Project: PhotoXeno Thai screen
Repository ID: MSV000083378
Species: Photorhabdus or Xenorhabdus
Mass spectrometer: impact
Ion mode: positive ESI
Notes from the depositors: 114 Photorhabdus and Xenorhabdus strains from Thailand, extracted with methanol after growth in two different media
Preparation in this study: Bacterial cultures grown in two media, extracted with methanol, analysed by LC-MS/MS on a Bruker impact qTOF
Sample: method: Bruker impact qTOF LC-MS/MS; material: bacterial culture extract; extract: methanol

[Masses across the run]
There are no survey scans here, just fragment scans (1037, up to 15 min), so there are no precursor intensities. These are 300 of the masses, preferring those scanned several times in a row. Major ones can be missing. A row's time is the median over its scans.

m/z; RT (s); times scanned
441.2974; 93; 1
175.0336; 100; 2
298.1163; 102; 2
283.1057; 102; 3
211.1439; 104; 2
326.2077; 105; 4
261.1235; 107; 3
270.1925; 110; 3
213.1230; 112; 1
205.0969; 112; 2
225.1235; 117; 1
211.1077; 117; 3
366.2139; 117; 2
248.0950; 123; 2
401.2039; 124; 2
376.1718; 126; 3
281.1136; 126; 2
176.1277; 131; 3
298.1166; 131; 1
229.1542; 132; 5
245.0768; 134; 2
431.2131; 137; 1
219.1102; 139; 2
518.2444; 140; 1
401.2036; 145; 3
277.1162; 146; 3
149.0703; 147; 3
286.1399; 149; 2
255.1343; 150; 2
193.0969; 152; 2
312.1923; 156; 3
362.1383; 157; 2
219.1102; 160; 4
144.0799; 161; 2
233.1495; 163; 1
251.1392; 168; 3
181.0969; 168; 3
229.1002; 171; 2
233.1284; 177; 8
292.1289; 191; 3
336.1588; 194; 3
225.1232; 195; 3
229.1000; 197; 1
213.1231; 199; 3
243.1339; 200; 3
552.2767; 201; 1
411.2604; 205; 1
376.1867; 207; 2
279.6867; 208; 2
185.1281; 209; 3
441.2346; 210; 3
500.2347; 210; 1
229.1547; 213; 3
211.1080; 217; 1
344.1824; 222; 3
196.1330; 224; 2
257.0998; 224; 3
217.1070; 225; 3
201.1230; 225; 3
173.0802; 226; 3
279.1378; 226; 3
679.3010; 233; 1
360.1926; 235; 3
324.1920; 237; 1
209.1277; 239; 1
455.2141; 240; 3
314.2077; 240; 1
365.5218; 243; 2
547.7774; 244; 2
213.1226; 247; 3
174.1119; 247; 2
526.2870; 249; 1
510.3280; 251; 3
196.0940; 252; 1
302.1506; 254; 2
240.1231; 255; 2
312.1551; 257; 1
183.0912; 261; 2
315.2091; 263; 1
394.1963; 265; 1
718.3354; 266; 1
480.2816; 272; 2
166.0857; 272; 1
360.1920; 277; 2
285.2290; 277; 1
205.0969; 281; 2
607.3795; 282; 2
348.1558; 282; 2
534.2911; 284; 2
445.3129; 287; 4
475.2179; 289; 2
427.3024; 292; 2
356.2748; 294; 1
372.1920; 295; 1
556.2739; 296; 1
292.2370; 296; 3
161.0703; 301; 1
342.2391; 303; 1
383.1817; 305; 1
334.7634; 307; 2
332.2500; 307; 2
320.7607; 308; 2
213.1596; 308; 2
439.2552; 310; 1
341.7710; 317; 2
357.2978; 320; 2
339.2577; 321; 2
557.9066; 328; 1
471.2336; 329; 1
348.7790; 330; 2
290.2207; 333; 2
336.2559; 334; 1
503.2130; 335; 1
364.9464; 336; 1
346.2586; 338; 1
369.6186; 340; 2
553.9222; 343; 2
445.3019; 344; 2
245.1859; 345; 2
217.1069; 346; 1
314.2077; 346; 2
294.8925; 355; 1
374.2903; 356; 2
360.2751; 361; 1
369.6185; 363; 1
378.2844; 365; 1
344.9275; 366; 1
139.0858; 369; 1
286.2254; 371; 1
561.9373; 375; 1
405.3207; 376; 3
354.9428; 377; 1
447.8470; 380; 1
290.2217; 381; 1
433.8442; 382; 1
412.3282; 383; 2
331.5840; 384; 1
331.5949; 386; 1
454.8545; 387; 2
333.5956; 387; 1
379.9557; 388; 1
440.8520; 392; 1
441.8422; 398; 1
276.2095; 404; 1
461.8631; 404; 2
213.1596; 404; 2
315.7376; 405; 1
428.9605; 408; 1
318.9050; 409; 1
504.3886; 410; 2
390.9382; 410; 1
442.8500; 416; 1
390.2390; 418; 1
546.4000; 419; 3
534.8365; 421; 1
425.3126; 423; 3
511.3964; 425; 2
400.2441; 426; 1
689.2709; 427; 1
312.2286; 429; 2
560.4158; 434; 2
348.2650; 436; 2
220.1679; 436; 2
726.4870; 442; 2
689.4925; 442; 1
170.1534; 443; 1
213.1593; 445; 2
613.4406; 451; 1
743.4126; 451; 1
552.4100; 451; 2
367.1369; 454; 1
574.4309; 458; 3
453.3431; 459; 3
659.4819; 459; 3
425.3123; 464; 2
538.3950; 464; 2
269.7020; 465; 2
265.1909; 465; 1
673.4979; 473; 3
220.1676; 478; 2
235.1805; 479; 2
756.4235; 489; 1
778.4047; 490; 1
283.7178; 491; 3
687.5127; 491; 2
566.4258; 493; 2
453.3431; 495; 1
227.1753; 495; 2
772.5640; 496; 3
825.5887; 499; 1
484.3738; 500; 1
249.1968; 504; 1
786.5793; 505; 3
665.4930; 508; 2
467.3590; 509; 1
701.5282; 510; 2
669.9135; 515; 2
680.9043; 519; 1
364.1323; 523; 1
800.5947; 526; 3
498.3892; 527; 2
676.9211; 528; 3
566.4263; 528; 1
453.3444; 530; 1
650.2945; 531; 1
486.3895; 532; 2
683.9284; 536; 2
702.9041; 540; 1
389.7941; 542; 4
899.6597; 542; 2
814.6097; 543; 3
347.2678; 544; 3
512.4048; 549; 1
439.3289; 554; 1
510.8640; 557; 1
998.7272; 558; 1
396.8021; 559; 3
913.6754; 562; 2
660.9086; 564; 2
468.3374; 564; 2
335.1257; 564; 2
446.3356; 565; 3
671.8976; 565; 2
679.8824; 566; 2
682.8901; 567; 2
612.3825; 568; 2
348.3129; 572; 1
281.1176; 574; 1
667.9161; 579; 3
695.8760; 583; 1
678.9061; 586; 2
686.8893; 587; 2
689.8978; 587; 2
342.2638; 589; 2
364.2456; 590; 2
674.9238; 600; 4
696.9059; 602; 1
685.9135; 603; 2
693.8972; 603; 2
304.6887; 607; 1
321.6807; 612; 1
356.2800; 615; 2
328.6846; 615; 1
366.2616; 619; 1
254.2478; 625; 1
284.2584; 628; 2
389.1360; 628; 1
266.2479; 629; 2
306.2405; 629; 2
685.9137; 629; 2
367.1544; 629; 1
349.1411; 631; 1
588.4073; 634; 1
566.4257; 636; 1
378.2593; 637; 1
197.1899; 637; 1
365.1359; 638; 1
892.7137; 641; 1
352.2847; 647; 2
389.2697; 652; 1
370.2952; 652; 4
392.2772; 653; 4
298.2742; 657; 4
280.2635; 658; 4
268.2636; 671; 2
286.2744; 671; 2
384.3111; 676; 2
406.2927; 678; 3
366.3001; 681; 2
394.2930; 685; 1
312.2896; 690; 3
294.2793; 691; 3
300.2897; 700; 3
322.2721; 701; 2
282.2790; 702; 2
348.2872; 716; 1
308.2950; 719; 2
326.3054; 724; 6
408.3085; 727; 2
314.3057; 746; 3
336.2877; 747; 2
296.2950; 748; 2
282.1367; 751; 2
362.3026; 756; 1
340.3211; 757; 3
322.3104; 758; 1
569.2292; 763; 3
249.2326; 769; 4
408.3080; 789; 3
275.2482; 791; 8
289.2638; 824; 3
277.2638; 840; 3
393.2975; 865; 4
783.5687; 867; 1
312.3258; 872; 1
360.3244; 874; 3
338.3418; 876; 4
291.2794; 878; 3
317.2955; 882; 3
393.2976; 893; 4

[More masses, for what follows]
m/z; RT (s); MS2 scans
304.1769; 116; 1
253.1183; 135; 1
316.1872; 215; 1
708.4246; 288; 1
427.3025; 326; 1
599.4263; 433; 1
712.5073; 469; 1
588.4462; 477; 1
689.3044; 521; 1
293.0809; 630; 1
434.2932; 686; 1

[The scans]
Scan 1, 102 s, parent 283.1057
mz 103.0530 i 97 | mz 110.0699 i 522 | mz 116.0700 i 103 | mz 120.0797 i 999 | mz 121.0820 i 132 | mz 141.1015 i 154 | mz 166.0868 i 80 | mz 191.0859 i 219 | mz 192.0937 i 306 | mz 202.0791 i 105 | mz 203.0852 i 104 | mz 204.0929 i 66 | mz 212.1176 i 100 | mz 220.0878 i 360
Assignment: [M+Na]+ of C14H16N2O3; probably cyclo(tyrosyl-prolyl), O=C1NC(Cc2ccc(O)cc2)C(=O)N2CCCC12 or a near isomer. Another ion of the same compound would help confirm this. (p = 0.84)

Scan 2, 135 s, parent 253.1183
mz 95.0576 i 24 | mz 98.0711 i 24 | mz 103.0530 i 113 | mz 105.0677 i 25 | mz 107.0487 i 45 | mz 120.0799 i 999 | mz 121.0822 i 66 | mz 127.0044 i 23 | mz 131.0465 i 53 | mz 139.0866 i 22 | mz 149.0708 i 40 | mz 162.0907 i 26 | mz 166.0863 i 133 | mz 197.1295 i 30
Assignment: Peaks explained: 166.0863 C9H12NO2+, 131.0465 C9H7O+, 120.0799 C8H10N+, 103.0530 C8H7+. Tentatively Ser-phe, NC(CO)C(=O)NC(Cc1ccccc1)C(=O)O or a related isomer (C12H16N2O4, [M+H]+). (p = 0.65) Class: Carboxylic acids and derivatives.

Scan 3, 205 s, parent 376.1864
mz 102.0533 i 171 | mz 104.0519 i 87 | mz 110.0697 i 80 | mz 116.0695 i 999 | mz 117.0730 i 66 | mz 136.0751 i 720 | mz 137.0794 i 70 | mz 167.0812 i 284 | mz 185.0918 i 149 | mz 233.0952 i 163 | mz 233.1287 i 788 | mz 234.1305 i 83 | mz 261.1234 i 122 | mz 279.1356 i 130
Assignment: Assigned ions: 233.0952 C17H13O+, 185.0918 C8H13N2O3+, 167.0812 C8H11N2O2+, 136.0751 C8H10NO+, 116.0695 C5H10NO2+, 102.0533 C4H8NO2+. Tentatively Pro-Tyr-Pro, O=C(NC(Cc1ccc(O)cc1)C(=O)N1CCCC1C(=O)O)C1CCCN1 or a related isomer (C19H25N3O5, [M+H]+). (p = 0.59)

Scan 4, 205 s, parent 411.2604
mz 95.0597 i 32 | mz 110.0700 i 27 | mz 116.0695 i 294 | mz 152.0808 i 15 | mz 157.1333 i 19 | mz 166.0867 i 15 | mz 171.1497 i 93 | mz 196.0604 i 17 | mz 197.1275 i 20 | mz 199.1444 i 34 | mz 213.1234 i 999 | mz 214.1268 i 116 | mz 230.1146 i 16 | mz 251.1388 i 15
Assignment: Fragments: 213.1234 C10H17N2O3+, 171.1497 C9H19N2O+, 116.0695 C5H10NO2+. [M+H]+ of C20H34N4O5; probably CC(C)C(N)C(=O)NC(C(=O)N1CCCC1C(=O)N1CCCC1C(=O)O)C(C)C or a near isomer. (p = 0.77) Class: Polypeptides.

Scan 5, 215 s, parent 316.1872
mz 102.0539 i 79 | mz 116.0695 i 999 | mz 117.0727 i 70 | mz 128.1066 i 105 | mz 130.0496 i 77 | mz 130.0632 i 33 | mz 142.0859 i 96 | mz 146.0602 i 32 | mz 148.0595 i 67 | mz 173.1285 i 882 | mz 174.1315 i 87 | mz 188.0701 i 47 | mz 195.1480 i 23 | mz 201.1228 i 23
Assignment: Assigned ions: 173.1285 C8H17N2O2+, 116.0695 C5H10NO2+. Tentatively Leu-Ser-Pro, CC(C)CC(N)C(=O)NC(CO)C(=O)N1CCCC1C(=O)O or a related isomer (C14H25N3O5, [M+H]+). (p = 0.51) Class: Carboxylic acids and derivatives.

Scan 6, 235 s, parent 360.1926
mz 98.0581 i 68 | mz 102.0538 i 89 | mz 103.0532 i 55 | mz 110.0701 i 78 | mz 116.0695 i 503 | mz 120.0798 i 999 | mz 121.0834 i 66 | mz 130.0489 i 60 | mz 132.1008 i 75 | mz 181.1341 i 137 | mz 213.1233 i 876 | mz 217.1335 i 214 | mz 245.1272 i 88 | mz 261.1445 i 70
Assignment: Fragments: 213.1233 C10H17N2O3+, 120.0798 C8H10N+. [M+H]+ of C19H25N3O4; probably Phe-Pro-Pro, NC(Cc1ccccc1)C(=O)N1CCCC1C(=O)N1CCCC1C(=O)O or a near isomer. (p = 0.74)

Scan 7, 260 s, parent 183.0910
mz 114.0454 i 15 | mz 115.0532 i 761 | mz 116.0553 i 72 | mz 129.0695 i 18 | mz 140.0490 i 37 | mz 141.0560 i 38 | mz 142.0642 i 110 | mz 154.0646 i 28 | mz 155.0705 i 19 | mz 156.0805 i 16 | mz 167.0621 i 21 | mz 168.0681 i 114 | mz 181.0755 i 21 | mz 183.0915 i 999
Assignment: Losses: C2H3N (acetonitrile) to 142.0642. Level 2: Harman | C12H10N2 | [M+H]+ | Cc1nccc2c1[nH]c1ccccc12. Compound class: Harmala alkaloids.

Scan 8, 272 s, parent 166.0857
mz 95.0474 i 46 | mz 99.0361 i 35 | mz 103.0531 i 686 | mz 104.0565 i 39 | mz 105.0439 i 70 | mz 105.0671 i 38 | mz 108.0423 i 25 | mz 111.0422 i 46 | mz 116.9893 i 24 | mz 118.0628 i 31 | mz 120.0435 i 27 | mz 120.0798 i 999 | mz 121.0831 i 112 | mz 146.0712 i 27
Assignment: Neutral losses: CH2O2 to 120.0798. Peaks explained: 120.0798 C8H10N+, 111.0422 C6H7O2+, 103.0531 C8H7+, 95.0474 C6H7O+. [M+H]+ of C9H11NO2, probably Phenylalanine, NC(Cc1ccccc1)C(=O)O. (p = 0.90). Class: Carboxylic acids and derivatives.
Chance of each structure for C9H11NO2 [M+H]+: Phenylalanine, NC(Cc1ccccc1)C(=O)O, p=0.90; none of these, p=0.10

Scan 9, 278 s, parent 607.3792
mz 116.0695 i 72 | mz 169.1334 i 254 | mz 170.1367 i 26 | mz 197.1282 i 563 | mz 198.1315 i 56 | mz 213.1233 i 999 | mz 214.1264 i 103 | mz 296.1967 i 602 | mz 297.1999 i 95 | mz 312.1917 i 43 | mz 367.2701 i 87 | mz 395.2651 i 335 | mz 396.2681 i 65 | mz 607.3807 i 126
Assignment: Fragments: 213.1233 C10H17N2O3+, 197.1282 C10H17N2O2+, 169.1334 C9H17N2O+. Tentatively CC(C)C(NC(=O)C1CCCN1)C(=O)NC(C(=O)NC(C(=O)N1CCCC1C(=O)N1CCCC1C(=O)O)C(C)C)C(C)C or a related isomer (C30H50N6O7, [M+H]+). (p = 0.65)

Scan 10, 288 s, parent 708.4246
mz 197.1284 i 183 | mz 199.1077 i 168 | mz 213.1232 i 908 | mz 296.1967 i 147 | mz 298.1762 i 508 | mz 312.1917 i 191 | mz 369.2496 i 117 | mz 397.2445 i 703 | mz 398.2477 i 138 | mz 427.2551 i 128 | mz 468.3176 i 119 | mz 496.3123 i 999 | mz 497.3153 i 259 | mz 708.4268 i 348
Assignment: Fragments: 213.1232 C10H17N2O3+, 199.1077 C9H15N2O3+, 197.1284 C10H17N2O2+. [M+H]+ of C34H57N7O9; probably CC(C)C(NC(=O)C(NC(=O)C1CCCN1C(=O)C(N)C(C)O)C(C)C)C(=O)NC(C(=O)N1CCCC1C(=O)N1CCCC1C(=O)O)C(C)C or a near isomer. (p = 0.79) Class: Polypeptides.

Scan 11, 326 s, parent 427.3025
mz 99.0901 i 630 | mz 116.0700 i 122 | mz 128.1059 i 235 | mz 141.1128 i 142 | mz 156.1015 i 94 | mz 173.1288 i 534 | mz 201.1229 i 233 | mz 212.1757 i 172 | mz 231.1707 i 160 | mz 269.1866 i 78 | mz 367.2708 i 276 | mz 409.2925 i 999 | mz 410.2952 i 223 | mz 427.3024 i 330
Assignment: Neutral losses: H2O to 409.2925. Assigned product ions: 409.2925 C20H37N6O3+, 367.2708 C19H35N4O3+, 201.1229 C9H17N2O3+, 173.1288 C8H17N2O2+, 128.1059 C7H14NO+, 99.0901 C5H11N2+. [M+H]+ of C20H38N6O4; probably leupeptin, CC(=O)NC(CC(C)C)C(=O)NC(CC(C)C)C(=O)NC(C=O)CCCNC(=N)N or a near isomer. (p = 0.76). Class: Carboxylic acids and derivatives.
Chance of each structure for C20H38N6O4 [M+H]+: leupeptin, CC(=O)NC(CC(C)C)C(=O)NC(CC(C)C)C(=O)NC(C=O)CCCNC(=N)N, p=0.23; Acetyl-leucyl-isoleucyl-argininal, CCC(C)C(NC(=O)C(CC(C)C)NC(C)=O)C(=O)NC(C=O)CCCNC(=N)N, p=0.03; none of these, p=0.74

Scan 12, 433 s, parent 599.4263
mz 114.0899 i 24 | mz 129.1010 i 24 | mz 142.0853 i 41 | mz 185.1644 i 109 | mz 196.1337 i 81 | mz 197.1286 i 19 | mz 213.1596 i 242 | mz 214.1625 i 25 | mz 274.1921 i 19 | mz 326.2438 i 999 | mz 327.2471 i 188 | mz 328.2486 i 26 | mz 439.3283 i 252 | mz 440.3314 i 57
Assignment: Fragments: 213.1596 C11H21N2O2+, 196.1337 C11H18NO2+, 185.1644 C10H21N2O+, 142.0853 C7H12NO2+. Tentatively Rhabdopeptide I, CNC(C(=O)NC(C(=O)N(C)C(C(=O)N(C)C(C(=O)NCCc1c[nH]c2ccccc12)C(C)C)C(C)C)C(C)C)C(C)C or a related isomer (C33H54N6O4, [M+H]+). (p = 0.53)

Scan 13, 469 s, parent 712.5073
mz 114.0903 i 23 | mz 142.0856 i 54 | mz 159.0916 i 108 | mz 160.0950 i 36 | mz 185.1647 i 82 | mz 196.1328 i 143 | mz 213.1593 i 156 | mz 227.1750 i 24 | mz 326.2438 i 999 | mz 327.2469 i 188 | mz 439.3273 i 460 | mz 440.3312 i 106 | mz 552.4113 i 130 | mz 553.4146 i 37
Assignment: Fragments: 213.1593 C11H21N2O2+, 196.1328 C11H18NO2+, 185.1647 C10H21N2O+, 159.0916 C10H11N2+. Tentatively Rhabdopeptide J, CNC(C(=O)NC(C(=O)N(C)C(C(=O)N(C)C(C(=O)N(C)C(C(=O)NCCc1c[nH]c2ccccc12)C(C)C)C(C)C)C(C)C)C(C)C)C(C)C or a related isomer (C39H65N7O5, [M+H]+). (p = 0.51).
Chance of each structure for C39H65N7O5 [M+H]+: Rhabdopeptide J, CNC(C(=O)NC(C(=O)N(C)C(C(=O)N(C)C(C(=O)N(C)C(C(=O)NCCc1c[nH]c2ccccc12)C(C)C)C(C)C)C(C)C)C(C)C)C(C)C, p=0.37; CC(C)C(N)C(=O)N(C)C(C(=O)N(C)C(C(=O)N(C)C(C(=O)N(C)C(C(=O)NCCc1c[nH]c2ccccc12)C(C)C)C(C)C)C(C)C)C(C)C (in silico), p=0.03; none of these, p=0.60

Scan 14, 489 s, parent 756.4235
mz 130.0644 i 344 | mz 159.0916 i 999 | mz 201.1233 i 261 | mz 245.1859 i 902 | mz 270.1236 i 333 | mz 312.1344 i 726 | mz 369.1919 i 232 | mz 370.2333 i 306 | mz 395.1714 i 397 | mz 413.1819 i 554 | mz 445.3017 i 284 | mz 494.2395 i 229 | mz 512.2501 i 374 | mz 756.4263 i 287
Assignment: Fragment formulas: 512.2501 C26H34N5O6+, 159.0916 C10H11N2+. Tentatively CCC(C)C1NC(=O)C(C(C)C)NC(=O)C(C(C)O)NC(=O)C(Cc2c[nH]c3ccccc23)NC(=O)C(NC(C)=O)C(C)OC(=O)C(CC(C)C)NC1=O or a related isomer (C38H57N7O9, [M+H]+). (p = 0.52). Class: Peptidomimetics.
Chance of each structure for C38H57N7O9 [M+H]+: CCC(C)C1NC(=O)C(C(C)C)NC(=O)C(C(C)O)NC(=O)C(Cc2c[nH]c3ccccc23)NC(=O)C(NC(C)=O)C(C)OC(=O)C(CC(C)C)NC1=O, p=0.38; none of these, p=0.62

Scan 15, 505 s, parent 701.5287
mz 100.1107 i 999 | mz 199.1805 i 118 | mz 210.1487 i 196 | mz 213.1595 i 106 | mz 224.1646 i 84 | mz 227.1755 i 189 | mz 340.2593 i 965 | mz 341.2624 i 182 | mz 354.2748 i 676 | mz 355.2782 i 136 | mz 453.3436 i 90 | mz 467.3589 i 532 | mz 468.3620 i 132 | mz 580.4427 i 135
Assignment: Assigned ions: 210.1487 C12H20NO2+, 100.1107 C6H14N+. [M+H]+ of C39H68N6O5; probably Rhabdopeptide 700.5, CNC(C(=O)N(C)C(CC(C)C)C(=O)N(C)C(C(=O)N(C)C(C(=O)N(C)C(C(=O)NCCc1ccccc1)C(C)C)C(C)C)C(C)C)C(C)C or a near isomer. (p = 0.78)

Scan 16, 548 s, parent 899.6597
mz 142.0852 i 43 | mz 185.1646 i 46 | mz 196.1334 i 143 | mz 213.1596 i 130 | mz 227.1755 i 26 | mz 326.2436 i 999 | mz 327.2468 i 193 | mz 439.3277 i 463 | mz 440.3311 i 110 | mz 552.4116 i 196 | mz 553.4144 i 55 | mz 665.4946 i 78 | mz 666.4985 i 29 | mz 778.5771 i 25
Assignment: Assigned product ions: 213.1596 C11H21N2O2+, 196.1334 C11H18NO2+, 185.1646 C10H21N2O+, 142.0852 C7H12NO2+. Tentatively CNC(C(=O)NC(C(=O)N(C)C(C(=O)N(C)C(C(=O)N(C)C(C(=O)N(C)C(C(=O)N(C)C(C(=O)NCCc1ccccc1)C(C)C)C(C)C)C(C)C)C(C)C)C(C)C)C(C)C)C(C)C or a related isomer (C49H86N8O7, [M+H]+). (p = 0.64)

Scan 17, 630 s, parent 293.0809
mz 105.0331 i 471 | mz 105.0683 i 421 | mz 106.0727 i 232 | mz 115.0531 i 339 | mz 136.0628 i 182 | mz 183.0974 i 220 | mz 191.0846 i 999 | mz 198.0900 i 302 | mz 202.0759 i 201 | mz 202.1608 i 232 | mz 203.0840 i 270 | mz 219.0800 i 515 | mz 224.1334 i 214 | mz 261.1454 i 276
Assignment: Neutral losses: C2H2O3 to 219.0800. Tentatively Polyporic acid, O=C1C(O)=C(c2ccccc2)C(=O)C(O)=C1c1ccccc1 (C18H12O4, [M+H]+). Some main peaks are unassigned, so the spectrum may be mixed.

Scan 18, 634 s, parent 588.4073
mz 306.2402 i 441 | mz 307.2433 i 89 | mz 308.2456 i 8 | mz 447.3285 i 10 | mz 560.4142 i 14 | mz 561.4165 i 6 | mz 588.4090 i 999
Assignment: Tentatively Viscumamide, CCC(C)C1NC(=O)C(CC(C)C)NC(=O)C(C(C)CC)NC(=O)C(CC(C)C)NC(=O)C(CC(C)C)NC1=O or a related isomer (C30H55N5O5, [M+Na]+). (p = 0.51) Class: Carboxylic acids and derivatives. Another ion of the same compound would help confirm this.

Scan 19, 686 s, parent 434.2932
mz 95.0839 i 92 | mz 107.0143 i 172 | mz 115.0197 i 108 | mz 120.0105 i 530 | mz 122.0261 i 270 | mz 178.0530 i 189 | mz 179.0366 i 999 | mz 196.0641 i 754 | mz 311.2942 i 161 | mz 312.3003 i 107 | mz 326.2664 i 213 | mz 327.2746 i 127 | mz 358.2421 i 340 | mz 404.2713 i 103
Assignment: Tentatively CCCCCCCCCCCCCCCC(=O)NC(CSCC(O)CO)C(=O)O or a related isomer (C22H43NO5S, [M+H]+). (p = 0.60) Class: Carboxylic acids and derivatives.

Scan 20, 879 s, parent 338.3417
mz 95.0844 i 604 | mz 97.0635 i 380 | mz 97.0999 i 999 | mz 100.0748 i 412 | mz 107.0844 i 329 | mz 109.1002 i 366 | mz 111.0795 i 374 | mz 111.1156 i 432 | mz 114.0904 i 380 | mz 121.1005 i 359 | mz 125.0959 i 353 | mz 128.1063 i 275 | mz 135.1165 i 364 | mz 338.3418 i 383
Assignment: Fragment formulas: 97.0999 C7H13+, 95.0844 C7H11+. Level 3: C22H43NO | [M+H]+ | FA 22:1 amide or isomer.

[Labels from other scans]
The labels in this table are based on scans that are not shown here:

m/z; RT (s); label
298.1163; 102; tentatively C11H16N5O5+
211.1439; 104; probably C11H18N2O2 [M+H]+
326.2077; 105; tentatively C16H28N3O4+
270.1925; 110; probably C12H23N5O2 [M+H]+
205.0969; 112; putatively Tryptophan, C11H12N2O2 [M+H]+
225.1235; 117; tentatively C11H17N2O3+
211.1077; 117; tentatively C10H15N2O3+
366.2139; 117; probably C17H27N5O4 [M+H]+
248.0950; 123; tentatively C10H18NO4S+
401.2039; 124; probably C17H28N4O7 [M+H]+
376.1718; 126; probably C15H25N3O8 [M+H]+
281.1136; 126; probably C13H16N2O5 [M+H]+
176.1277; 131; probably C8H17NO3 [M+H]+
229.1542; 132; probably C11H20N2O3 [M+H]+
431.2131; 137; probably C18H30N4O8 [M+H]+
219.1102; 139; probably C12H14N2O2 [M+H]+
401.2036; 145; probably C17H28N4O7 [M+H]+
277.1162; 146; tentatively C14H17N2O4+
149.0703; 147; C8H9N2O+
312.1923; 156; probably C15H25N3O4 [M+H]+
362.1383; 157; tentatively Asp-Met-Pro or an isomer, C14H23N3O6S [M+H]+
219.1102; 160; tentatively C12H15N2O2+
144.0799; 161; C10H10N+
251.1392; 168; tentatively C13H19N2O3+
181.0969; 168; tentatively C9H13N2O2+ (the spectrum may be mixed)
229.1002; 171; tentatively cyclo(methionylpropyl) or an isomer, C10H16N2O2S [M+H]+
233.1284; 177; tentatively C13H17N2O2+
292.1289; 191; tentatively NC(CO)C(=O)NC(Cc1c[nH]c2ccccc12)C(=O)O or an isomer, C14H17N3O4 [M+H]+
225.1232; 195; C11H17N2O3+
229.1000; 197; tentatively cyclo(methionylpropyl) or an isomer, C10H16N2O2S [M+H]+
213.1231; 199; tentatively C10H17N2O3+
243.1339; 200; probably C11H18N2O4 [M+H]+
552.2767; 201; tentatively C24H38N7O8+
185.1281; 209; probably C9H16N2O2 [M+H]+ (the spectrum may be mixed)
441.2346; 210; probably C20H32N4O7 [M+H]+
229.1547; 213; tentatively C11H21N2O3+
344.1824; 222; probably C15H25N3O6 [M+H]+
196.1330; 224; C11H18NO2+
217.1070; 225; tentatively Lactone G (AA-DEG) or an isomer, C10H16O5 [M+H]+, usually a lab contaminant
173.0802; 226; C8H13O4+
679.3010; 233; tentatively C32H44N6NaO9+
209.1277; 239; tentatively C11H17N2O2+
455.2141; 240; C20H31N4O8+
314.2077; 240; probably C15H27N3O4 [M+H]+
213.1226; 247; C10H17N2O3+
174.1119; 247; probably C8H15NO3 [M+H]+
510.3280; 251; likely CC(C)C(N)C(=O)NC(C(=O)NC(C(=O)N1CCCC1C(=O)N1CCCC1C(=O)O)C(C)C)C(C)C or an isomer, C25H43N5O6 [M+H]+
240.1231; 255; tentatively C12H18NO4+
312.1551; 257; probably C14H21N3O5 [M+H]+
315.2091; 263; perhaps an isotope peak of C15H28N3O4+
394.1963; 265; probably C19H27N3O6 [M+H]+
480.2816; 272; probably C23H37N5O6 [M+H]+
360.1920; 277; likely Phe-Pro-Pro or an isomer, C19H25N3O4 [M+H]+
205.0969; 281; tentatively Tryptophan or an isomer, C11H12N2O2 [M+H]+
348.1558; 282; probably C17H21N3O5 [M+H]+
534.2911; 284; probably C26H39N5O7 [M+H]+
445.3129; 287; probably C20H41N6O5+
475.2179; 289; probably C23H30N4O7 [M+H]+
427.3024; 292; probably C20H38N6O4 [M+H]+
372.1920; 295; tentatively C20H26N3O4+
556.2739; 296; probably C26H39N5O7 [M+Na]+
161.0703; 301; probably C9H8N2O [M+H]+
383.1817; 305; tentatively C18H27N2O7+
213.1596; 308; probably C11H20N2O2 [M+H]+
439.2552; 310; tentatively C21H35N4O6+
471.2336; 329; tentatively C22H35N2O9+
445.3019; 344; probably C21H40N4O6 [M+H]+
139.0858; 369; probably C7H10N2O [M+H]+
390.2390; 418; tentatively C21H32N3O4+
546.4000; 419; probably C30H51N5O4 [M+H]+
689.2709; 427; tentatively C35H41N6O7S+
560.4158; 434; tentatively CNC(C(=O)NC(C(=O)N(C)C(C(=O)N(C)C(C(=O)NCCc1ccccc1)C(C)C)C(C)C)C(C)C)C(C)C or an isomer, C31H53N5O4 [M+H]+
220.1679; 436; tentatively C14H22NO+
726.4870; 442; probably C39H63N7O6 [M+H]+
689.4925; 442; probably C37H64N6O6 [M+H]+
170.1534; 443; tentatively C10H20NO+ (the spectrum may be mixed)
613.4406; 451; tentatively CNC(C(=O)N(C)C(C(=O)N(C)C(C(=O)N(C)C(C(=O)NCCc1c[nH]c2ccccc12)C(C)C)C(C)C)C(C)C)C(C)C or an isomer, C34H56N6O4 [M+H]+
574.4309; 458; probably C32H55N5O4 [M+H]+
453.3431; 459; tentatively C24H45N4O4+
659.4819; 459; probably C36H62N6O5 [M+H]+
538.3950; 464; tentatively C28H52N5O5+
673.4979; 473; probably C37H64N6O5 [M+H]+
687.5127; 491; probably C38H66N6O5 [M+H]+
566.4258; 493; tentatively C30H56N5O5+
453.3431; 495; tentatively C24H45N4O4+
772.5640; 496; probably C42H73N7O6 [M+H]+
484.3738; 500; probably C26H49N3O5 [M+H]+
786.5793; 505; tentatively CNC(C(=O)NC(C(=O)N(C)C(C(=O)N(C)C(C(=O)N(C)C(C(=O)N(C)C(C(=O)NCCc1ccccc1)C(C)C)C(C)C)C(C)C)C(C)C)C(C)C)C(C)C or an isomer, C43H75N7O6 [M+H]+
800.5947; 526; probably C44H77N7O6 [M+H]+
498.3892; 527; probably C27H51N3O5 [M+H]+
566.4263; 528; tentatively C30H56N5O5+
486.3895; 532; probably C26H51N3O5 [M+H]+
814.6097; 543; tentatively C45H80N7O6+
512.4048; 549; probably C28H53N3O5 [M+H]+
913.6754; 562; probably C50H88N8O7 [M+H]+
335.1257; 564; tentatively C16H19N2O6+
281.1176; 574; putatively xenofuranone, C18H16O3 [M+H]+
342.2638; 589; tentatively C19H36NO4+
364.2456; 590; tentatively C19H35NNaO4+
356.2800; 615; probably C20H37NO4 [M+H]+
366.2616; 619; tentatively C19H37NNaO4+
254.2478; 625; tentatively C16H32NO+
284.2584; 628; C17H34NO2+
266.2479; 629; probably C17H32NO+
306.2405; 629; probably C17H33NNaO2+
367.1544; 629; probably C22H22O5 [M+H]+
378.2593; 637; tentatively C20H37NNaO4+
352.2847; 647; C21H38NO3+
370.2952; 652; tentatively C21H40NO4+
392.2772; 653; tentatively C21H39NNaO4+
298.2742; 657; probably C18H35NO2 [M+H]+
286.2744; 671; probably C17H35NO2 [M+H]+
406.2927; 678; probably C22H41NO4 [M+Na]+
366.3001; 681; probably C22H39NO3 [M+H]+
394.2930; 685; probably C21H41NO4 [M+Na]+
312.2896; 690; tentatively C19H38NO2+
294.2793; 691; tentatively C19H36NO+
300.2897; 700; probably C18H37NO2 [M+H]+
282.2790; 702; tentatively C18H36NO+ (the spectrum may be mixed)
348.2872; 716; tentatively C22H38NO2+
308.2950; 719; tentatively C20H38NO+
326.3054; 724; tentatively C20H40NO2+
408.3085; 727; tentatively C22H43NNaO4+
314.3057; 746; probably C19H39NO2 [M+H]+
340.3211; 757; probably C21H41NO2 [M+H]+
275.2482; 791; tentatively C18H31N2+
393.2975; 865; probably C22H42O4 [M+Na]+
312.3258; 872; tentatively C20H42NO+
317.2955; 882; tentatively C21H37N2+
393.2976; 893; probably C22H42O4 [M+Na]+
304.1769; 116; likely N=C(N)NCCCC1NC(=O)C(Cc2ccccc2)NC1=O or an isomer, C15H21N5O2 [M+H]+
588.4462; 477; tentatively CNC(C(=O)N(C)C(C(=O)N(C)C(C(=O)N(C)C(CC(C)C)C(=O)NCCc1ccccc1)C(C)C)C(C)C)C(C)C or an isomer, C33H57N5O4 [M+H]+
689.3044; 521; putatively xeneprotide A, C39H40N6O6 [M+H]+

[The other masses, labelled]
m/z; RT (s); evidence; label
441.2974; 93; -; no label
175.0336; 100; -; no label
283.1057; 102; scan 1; likely cyclo(tyrosyl-prolyl) or an isomer, C14H16N2O3 [M+Na]+
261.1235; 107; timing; probably [M+H]+ of the molecule that gives 283.1057 (likely cyclo(tyrosyl-prolyl) or an isomer)
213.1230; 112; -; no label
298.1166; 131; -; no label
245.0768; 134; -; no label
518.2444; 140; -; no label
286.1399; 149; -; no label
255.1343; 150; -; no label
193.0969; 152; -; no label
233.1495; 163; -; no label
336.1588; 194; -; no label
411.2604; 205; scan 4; likely CC(C)C(N)C(=O)NC(C(=O)N1CCCC1C(=O)N1CCCC1C(=O)O)C(C)C or an isomer, C20H34N4O5 [M+H]+
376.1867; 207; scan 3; tentatively Pro-Tyr-Pro or an isomer, C19H25N3O5 [M+H]+
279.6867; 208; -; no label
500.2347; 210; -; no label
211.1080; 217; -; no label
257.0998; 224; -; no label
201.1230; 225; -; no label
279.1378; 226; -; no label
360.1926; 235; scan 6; likely Phe-Pro-Pro or an isomer, C19H25N3O4 [M+H]+
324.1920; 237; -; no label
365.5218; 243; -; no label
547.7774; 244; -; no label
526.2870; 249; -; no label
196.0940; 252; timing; probably [M+Na]+ of the molecule that gives 174.1119 (C8H15NO3)
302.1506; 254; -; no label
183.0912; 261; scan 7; putatively Harman, C12H10N2 [M+H]+
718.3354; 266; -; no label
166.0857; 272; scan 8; likely Phenylalanine, C9H11NO2 [M+H]+
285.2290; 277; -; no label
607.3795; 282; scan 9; tentatively CC(C)C(NC(=O)C1CCCN1)C(=O)NC(C(=O)NC(C(=O)N1CCCC1C(=O)N1CCCC1C(=O)O)C(C)C)C(C)C or an isomer, C30H50N6O7 [M+H]+
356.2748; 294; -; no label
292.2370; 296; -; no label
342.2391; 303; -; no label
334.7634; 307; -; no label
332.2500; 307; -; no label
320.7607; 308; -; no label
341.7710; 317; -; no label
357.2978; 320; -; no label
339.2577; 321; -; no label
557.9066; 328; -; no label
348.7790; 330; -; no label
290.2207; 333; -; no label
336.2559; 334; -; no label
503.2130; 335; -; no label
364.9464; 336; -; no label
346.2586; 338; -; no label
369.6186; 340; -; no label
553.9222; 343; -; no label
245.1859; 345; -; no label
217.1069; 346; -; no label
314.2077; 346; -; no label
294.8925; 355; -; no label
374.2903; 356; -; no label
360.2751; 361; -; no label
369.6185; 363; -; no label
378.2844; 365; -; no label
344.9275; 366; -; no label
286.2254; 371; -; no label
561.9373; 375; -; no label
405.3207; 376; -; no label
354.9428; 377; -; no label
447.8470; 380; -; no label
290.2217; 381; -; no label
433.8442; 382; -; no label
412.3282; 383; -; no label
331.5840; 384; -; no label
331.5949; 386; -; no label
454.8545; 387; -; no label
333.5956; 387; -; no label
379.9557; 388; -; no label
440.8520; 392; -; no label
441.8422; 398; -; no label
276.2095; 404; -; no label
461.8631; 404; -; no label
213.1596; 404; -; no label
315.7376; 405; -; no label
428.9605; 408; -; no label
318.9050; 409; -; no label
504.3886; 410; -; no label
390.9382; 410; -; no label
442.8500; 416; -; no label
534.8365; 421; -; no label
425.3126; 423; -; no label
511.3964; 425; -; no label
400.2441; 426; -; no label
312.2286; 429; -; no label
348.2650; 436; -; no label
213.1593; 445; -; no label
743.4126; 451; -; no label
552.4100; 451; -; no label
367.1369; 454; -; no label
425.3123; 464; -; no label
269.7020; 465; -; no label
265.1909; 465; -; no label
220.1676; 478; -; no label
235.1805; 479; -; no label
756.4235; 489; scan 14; tentatively CCC(C)C1NC(=O)C(C(C)C)NC(=O)C(C(C)O)NC(=O)C(Cc2c[nH]c3ccccc23)NC(=O)C(NC(C)=O)C(C)OC(=O)C(CC(C)C)NC1=O or an isomer, C38H57N7O9 [M+H]+
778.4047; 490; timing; probably [M+Na]+ of the molecule that gives 756.4235 (C38H57N7O9)
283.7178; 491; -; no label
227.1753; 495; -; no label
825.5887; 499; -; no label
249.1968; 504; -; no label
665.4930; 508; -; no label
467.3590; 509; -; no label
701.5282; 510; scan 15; likely Rhabdopeptide 700.5 or an isomer, C39H68N6O5 [M+H]+
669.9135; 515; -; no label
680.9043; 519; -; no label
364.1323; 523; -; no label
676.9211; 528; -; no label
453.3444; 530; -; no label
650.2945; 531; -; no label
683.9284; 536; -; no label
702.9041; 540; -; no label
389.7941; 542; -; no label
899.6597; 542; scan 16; tentatively CNC(C(=O)NC(C(=O)N(C)C(C(=O)N(C)C(C(=O)N(C)C(C(=O)N(C)C(C(=O)N(C)C(C(=O)NCCc1ccccc1)C(C)C)C(C)C)C(C)C)C(C)C)C(C)C)C(C)C)C(C)C or an isomer, C49H86N8O7 [M+H]+
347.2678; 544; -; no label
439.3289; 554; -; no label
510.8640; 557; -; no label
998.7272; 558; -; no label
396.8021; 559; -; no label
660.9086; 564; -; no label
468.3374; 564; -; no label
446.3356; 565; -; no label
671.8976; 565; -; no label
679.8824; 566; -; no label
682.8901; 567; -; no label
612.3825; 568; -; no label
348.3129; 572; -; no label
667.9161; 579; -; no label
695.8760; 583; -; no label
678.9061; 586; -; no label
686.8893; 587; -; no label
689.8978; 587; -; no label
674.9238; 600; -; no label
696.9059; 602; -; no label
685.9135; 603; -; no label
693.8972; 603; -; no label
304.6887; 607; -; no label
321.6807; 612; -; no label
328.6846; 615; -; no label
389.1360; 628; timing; probably [M+Na]+ of the molecule that gives 367.1544 (C22H22O5)
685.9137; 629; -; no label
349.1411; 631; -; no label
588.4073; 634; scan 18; tentatively Viscumamide or an isomer, C30H55N5O5 [M+Na]+
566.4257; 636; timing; probably [M+H]+ of the molecule that gives 588.4073 (tentatively Viscumamide or an isomer)
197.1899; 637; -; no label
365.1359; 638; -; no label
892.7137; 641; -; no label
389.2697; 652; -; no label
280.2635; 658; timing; probably [M+H-H2O]+ of the molecule that gives 298.2742 (C18H35NO2)
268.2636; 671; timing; probably [M+H-H2O]+ of the molecule that gives 286.2744 (C17H35NO2)
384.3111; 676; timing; probably [M+H]+ of the molecule that gives 406.2927 (C22H41NO4)
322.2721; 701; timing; probably [M+Na]+ of the molecule that gives 300.2897 (C18H37NO2)
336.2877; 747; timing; probably [M+Na]+ of the molecule that gives 314.3057 (C19H39NO2)
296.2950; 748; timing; probably [M+H-H2O]+ of the molecule that gives 314.3057 (C19H39NO2)
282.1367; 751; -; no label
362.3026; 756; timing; probably [M+Na]+ of the molecule that gives 340.3211 (C21H41NO2)
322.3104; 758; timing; probably [M+H-H2O]+ of the molecule that gives 340.3211 (C21H41NO2)
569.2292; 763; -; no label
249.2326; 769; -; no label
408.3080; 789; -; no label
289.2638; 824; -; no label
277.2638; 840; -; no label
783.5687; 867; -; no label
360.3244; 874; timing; probably [M+Na]+ of the molecule that gives 338.3418 (tentatively FA 22:1 amide or an isomer), usually a lab contaminant
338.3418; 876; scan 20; tentatively FA 22:1 amide or an isomer, C22H43NO [M+H]+, usually a lab contaminant
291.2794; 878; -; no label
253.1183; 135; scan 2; tentatively Ser-phe or an isomer, C12H16N2O4 [M+H]+
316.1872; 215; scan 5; tentatively Leu-Ser-Pro or an isomer, C14H25N3O5 [M+H]+
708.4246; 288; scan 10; likely CC(C)C(NC(=O)C(NC(=O)C1CCCN1C(=O)C(N)C(C)O)C(C)C)C(=O)NC(C(=O)N1CCCC1C(=O)N1CCCC1C(=O)O)C(C)C or an isomer, C34H57N7O9 [M+H]+
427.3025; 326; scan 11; likely leupeptin or an isomer, C20H38N6O4 [M+H]+
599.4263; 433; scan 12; tentatively Rhabdopeptide I or an isomer, C33H54N6O4 [M+H]+
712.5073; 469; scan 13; tentatively Rhabdopeptide J or an isomer, C39H65N7O5 [M+H]+
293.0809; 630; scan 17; tentatively Polyporic acid, C18H12O4 [M+H]+ (the spectrum may be mixed)
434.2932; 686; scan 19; tentatively CCCCCCCCCCCCCCCC(=O)NC(CSCC(O)CO)C(=O)O or an isomer, C22H43NO5S [M+H]+

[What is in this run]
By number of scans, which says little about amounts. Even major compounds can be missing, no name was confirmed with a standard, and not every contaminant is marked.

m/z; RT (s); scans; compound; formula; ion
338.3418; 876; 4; tentatively FA 22:1 amide or an isomer, usually a lab contaminant; C22H43NO; [M+H]+
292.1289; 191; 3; tentatively NC(CO)C(=O)NC(Cc1c[nH]c2ccccc12)C(=O)O or an isomer; C14H17N3O4; [M+H]+
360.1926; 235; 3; likely Phe-Pro-Pro or an isomer; C19H25N3O4; [M+H]+
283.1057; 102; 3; likely cyclo(tyrosyl-prolyl) or an isomer; C14H16N2O3; [M+Na]+
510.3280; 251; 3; likely CC(C)C(N)C(=O)NC(C(=O)NC(C(=O)N1CCCC1C(=O)N1CCCC1C(=O)O)C(C)C)C(C)C or an isomer; C25H43N5O6; [M+H]+
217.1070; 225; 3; tentatively Lactone G (AA-DEG) or an isomer, usually a lab contaminant; C10H16O5; [M+H]+
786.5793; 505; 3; tentatively CNC(C(=O)NC(C(=O)N(C)C(C(=O)N(C)C(C(=O)N(C)C(C(=O)N(C)C(C(=O)NCCc1ccccc1)C(C)C)C(C)C)C(C)C)C(C)C)C(C)C)C(C)C or an isomer; C43H75N7O6; [M+H]+
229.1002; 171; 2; tentatively cyclo(methionylpropyl) or an isomer; C10H16N2O2S; [M+H]+
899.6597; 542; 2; tentatively CNC(C(=O)NC(C(=O)N(C)C(C(=O)N(C)C(C(=O)N(C)C(C(=O)N(C)C(C(=O)N(C)C(C(=O)NCCc1ccccc1)C(C)C)C(C)C)C(C)C)C(C)C)C(C)C)C(C)C)C(C)C or an isomer; C49H86N8O7; [M+H]+
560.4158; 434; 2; tentatively CNC(C(=O)NC(C(=O)N(C)C(C(=O)N(C)C(C(=O)NCCc1ccccc1)C(C)C)C(C)C)C(C)C)C(C)C or an isomer; C31H53N5O4; [M+H]+
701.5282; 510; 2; likely Rhabdopeptide 700.5 or an isomer; C39H68N6O5; [M+H]+
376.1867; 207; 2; tentatively Pro-Tyr-Pro or an isomer; C19H25N3O5; [M+H]+
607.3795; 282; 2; tentatively CC(C)C(NC(=O)C1CCCN1)C(=O)NC(C(=O)NC(C(=O)N1CCCC1C(=O)N1CCCC1C(=O)O)C(C)C)C(C)C or an isomer; C30H50N6O7; [M+H]+
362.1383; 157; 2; tentatively Asp-Met-Pro or an isomer; C14H23N3O6S; [M+H]+
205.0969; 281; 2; tentatively Tryptophan or an isomer; C11H12N2O2; [M+H]+
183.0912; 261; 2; putatively Harman; C12H10N2; [M+H]+
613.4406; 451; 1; tentatively CNC(C(=O)N(C)C(C(=O)N(C)C(C(=O)N(C)C(C(=O)NCCc1c[nH]c2ccccc12)C(C)C)C(C)C)C(C)C)C(C)C or an isomer; C34H56N6O4; [M+H]+
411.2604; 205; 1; likely CC(C)C(N)C(=O)NC(C(=O)N1CCCC1C(=O)N1CCCC1C(=O)O)C(C)C or an isomer; C20H34N4O5; [M+H]+
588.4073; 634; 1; tentatively Viscumamide or an isomer; C30H55N5O5; [M+Na]+
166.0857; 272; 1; likely Phenylalanine; C9H11NO2; [M+H]+
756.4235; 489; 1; tentatively CCC(C)C1NC(=O)C(C(C)C)NC(=O)C(C(C)O)NC(=O)C(Cc2c[nH]c3ccccc23)NC(=O)C(NC(C)=O)C(C)OC(=O)C(CC(C)C)NC1=O or an isomer; C38H57N7O9; [M+H]+
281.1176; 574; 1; putatively xenofuranone; C18H16O3; [M+H]+
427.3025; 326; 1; likely leupeptin or an isomer; C20H38N6O4; [M+H]+
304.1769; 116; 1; likely N=C(N)NCCCC1NC(=O)C(Cc2ccccc2)NC1=O or an isomer; C15H21N5O2; [M+H]+
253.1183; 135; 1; tentatively Ser-phe or an isomer; C12H16N2O4; [M+H]+
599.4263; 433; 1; tentatively Rhabdopeptide I or an isomer; C33H54N6O4; [M+H]+
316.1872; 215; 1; tentatively Leu-Ser-Pro or an isomer; C14H25N3O5; [M+H]+
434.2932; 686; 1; tentatively CCCCCCCCCCCCCCCC(=O)NC(CSCC(O)CO)C(=O)O or an isomer; C22H43NO5S; [M+H]+
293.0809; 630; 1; tentatively Polyporic acid (the spectrum may be mixed); C18H12O4; [M+H]+
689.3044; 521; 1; putatively xeneprotide A; C39H40N6O6; [M+H]+
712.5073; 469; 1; tentatively Rhabdopeptide J or an isomer; C39H65N7O5; [M+H]+
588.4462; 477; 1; tentatively CNC(C(=O)N(C)C(C(=O)N(C)C(C(=O)N(C)C(CC(C)C)C(=O)NCCc1ccccc1)C(C)C)C(C)C)C(C)C or an isomer; C33H57N5O4; [M+H]+
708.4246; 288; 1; likely CC(C)C(NC(=O)C(NC(=O)C1CCCN1C(=O)C(N)C(C)O)C(C)C)C(=O)NC(C(=O)N1CCCC1C(=O)N1CCCC1C(=O)O)C(C)C or an isomer; C34H57N7O9; [M+H]+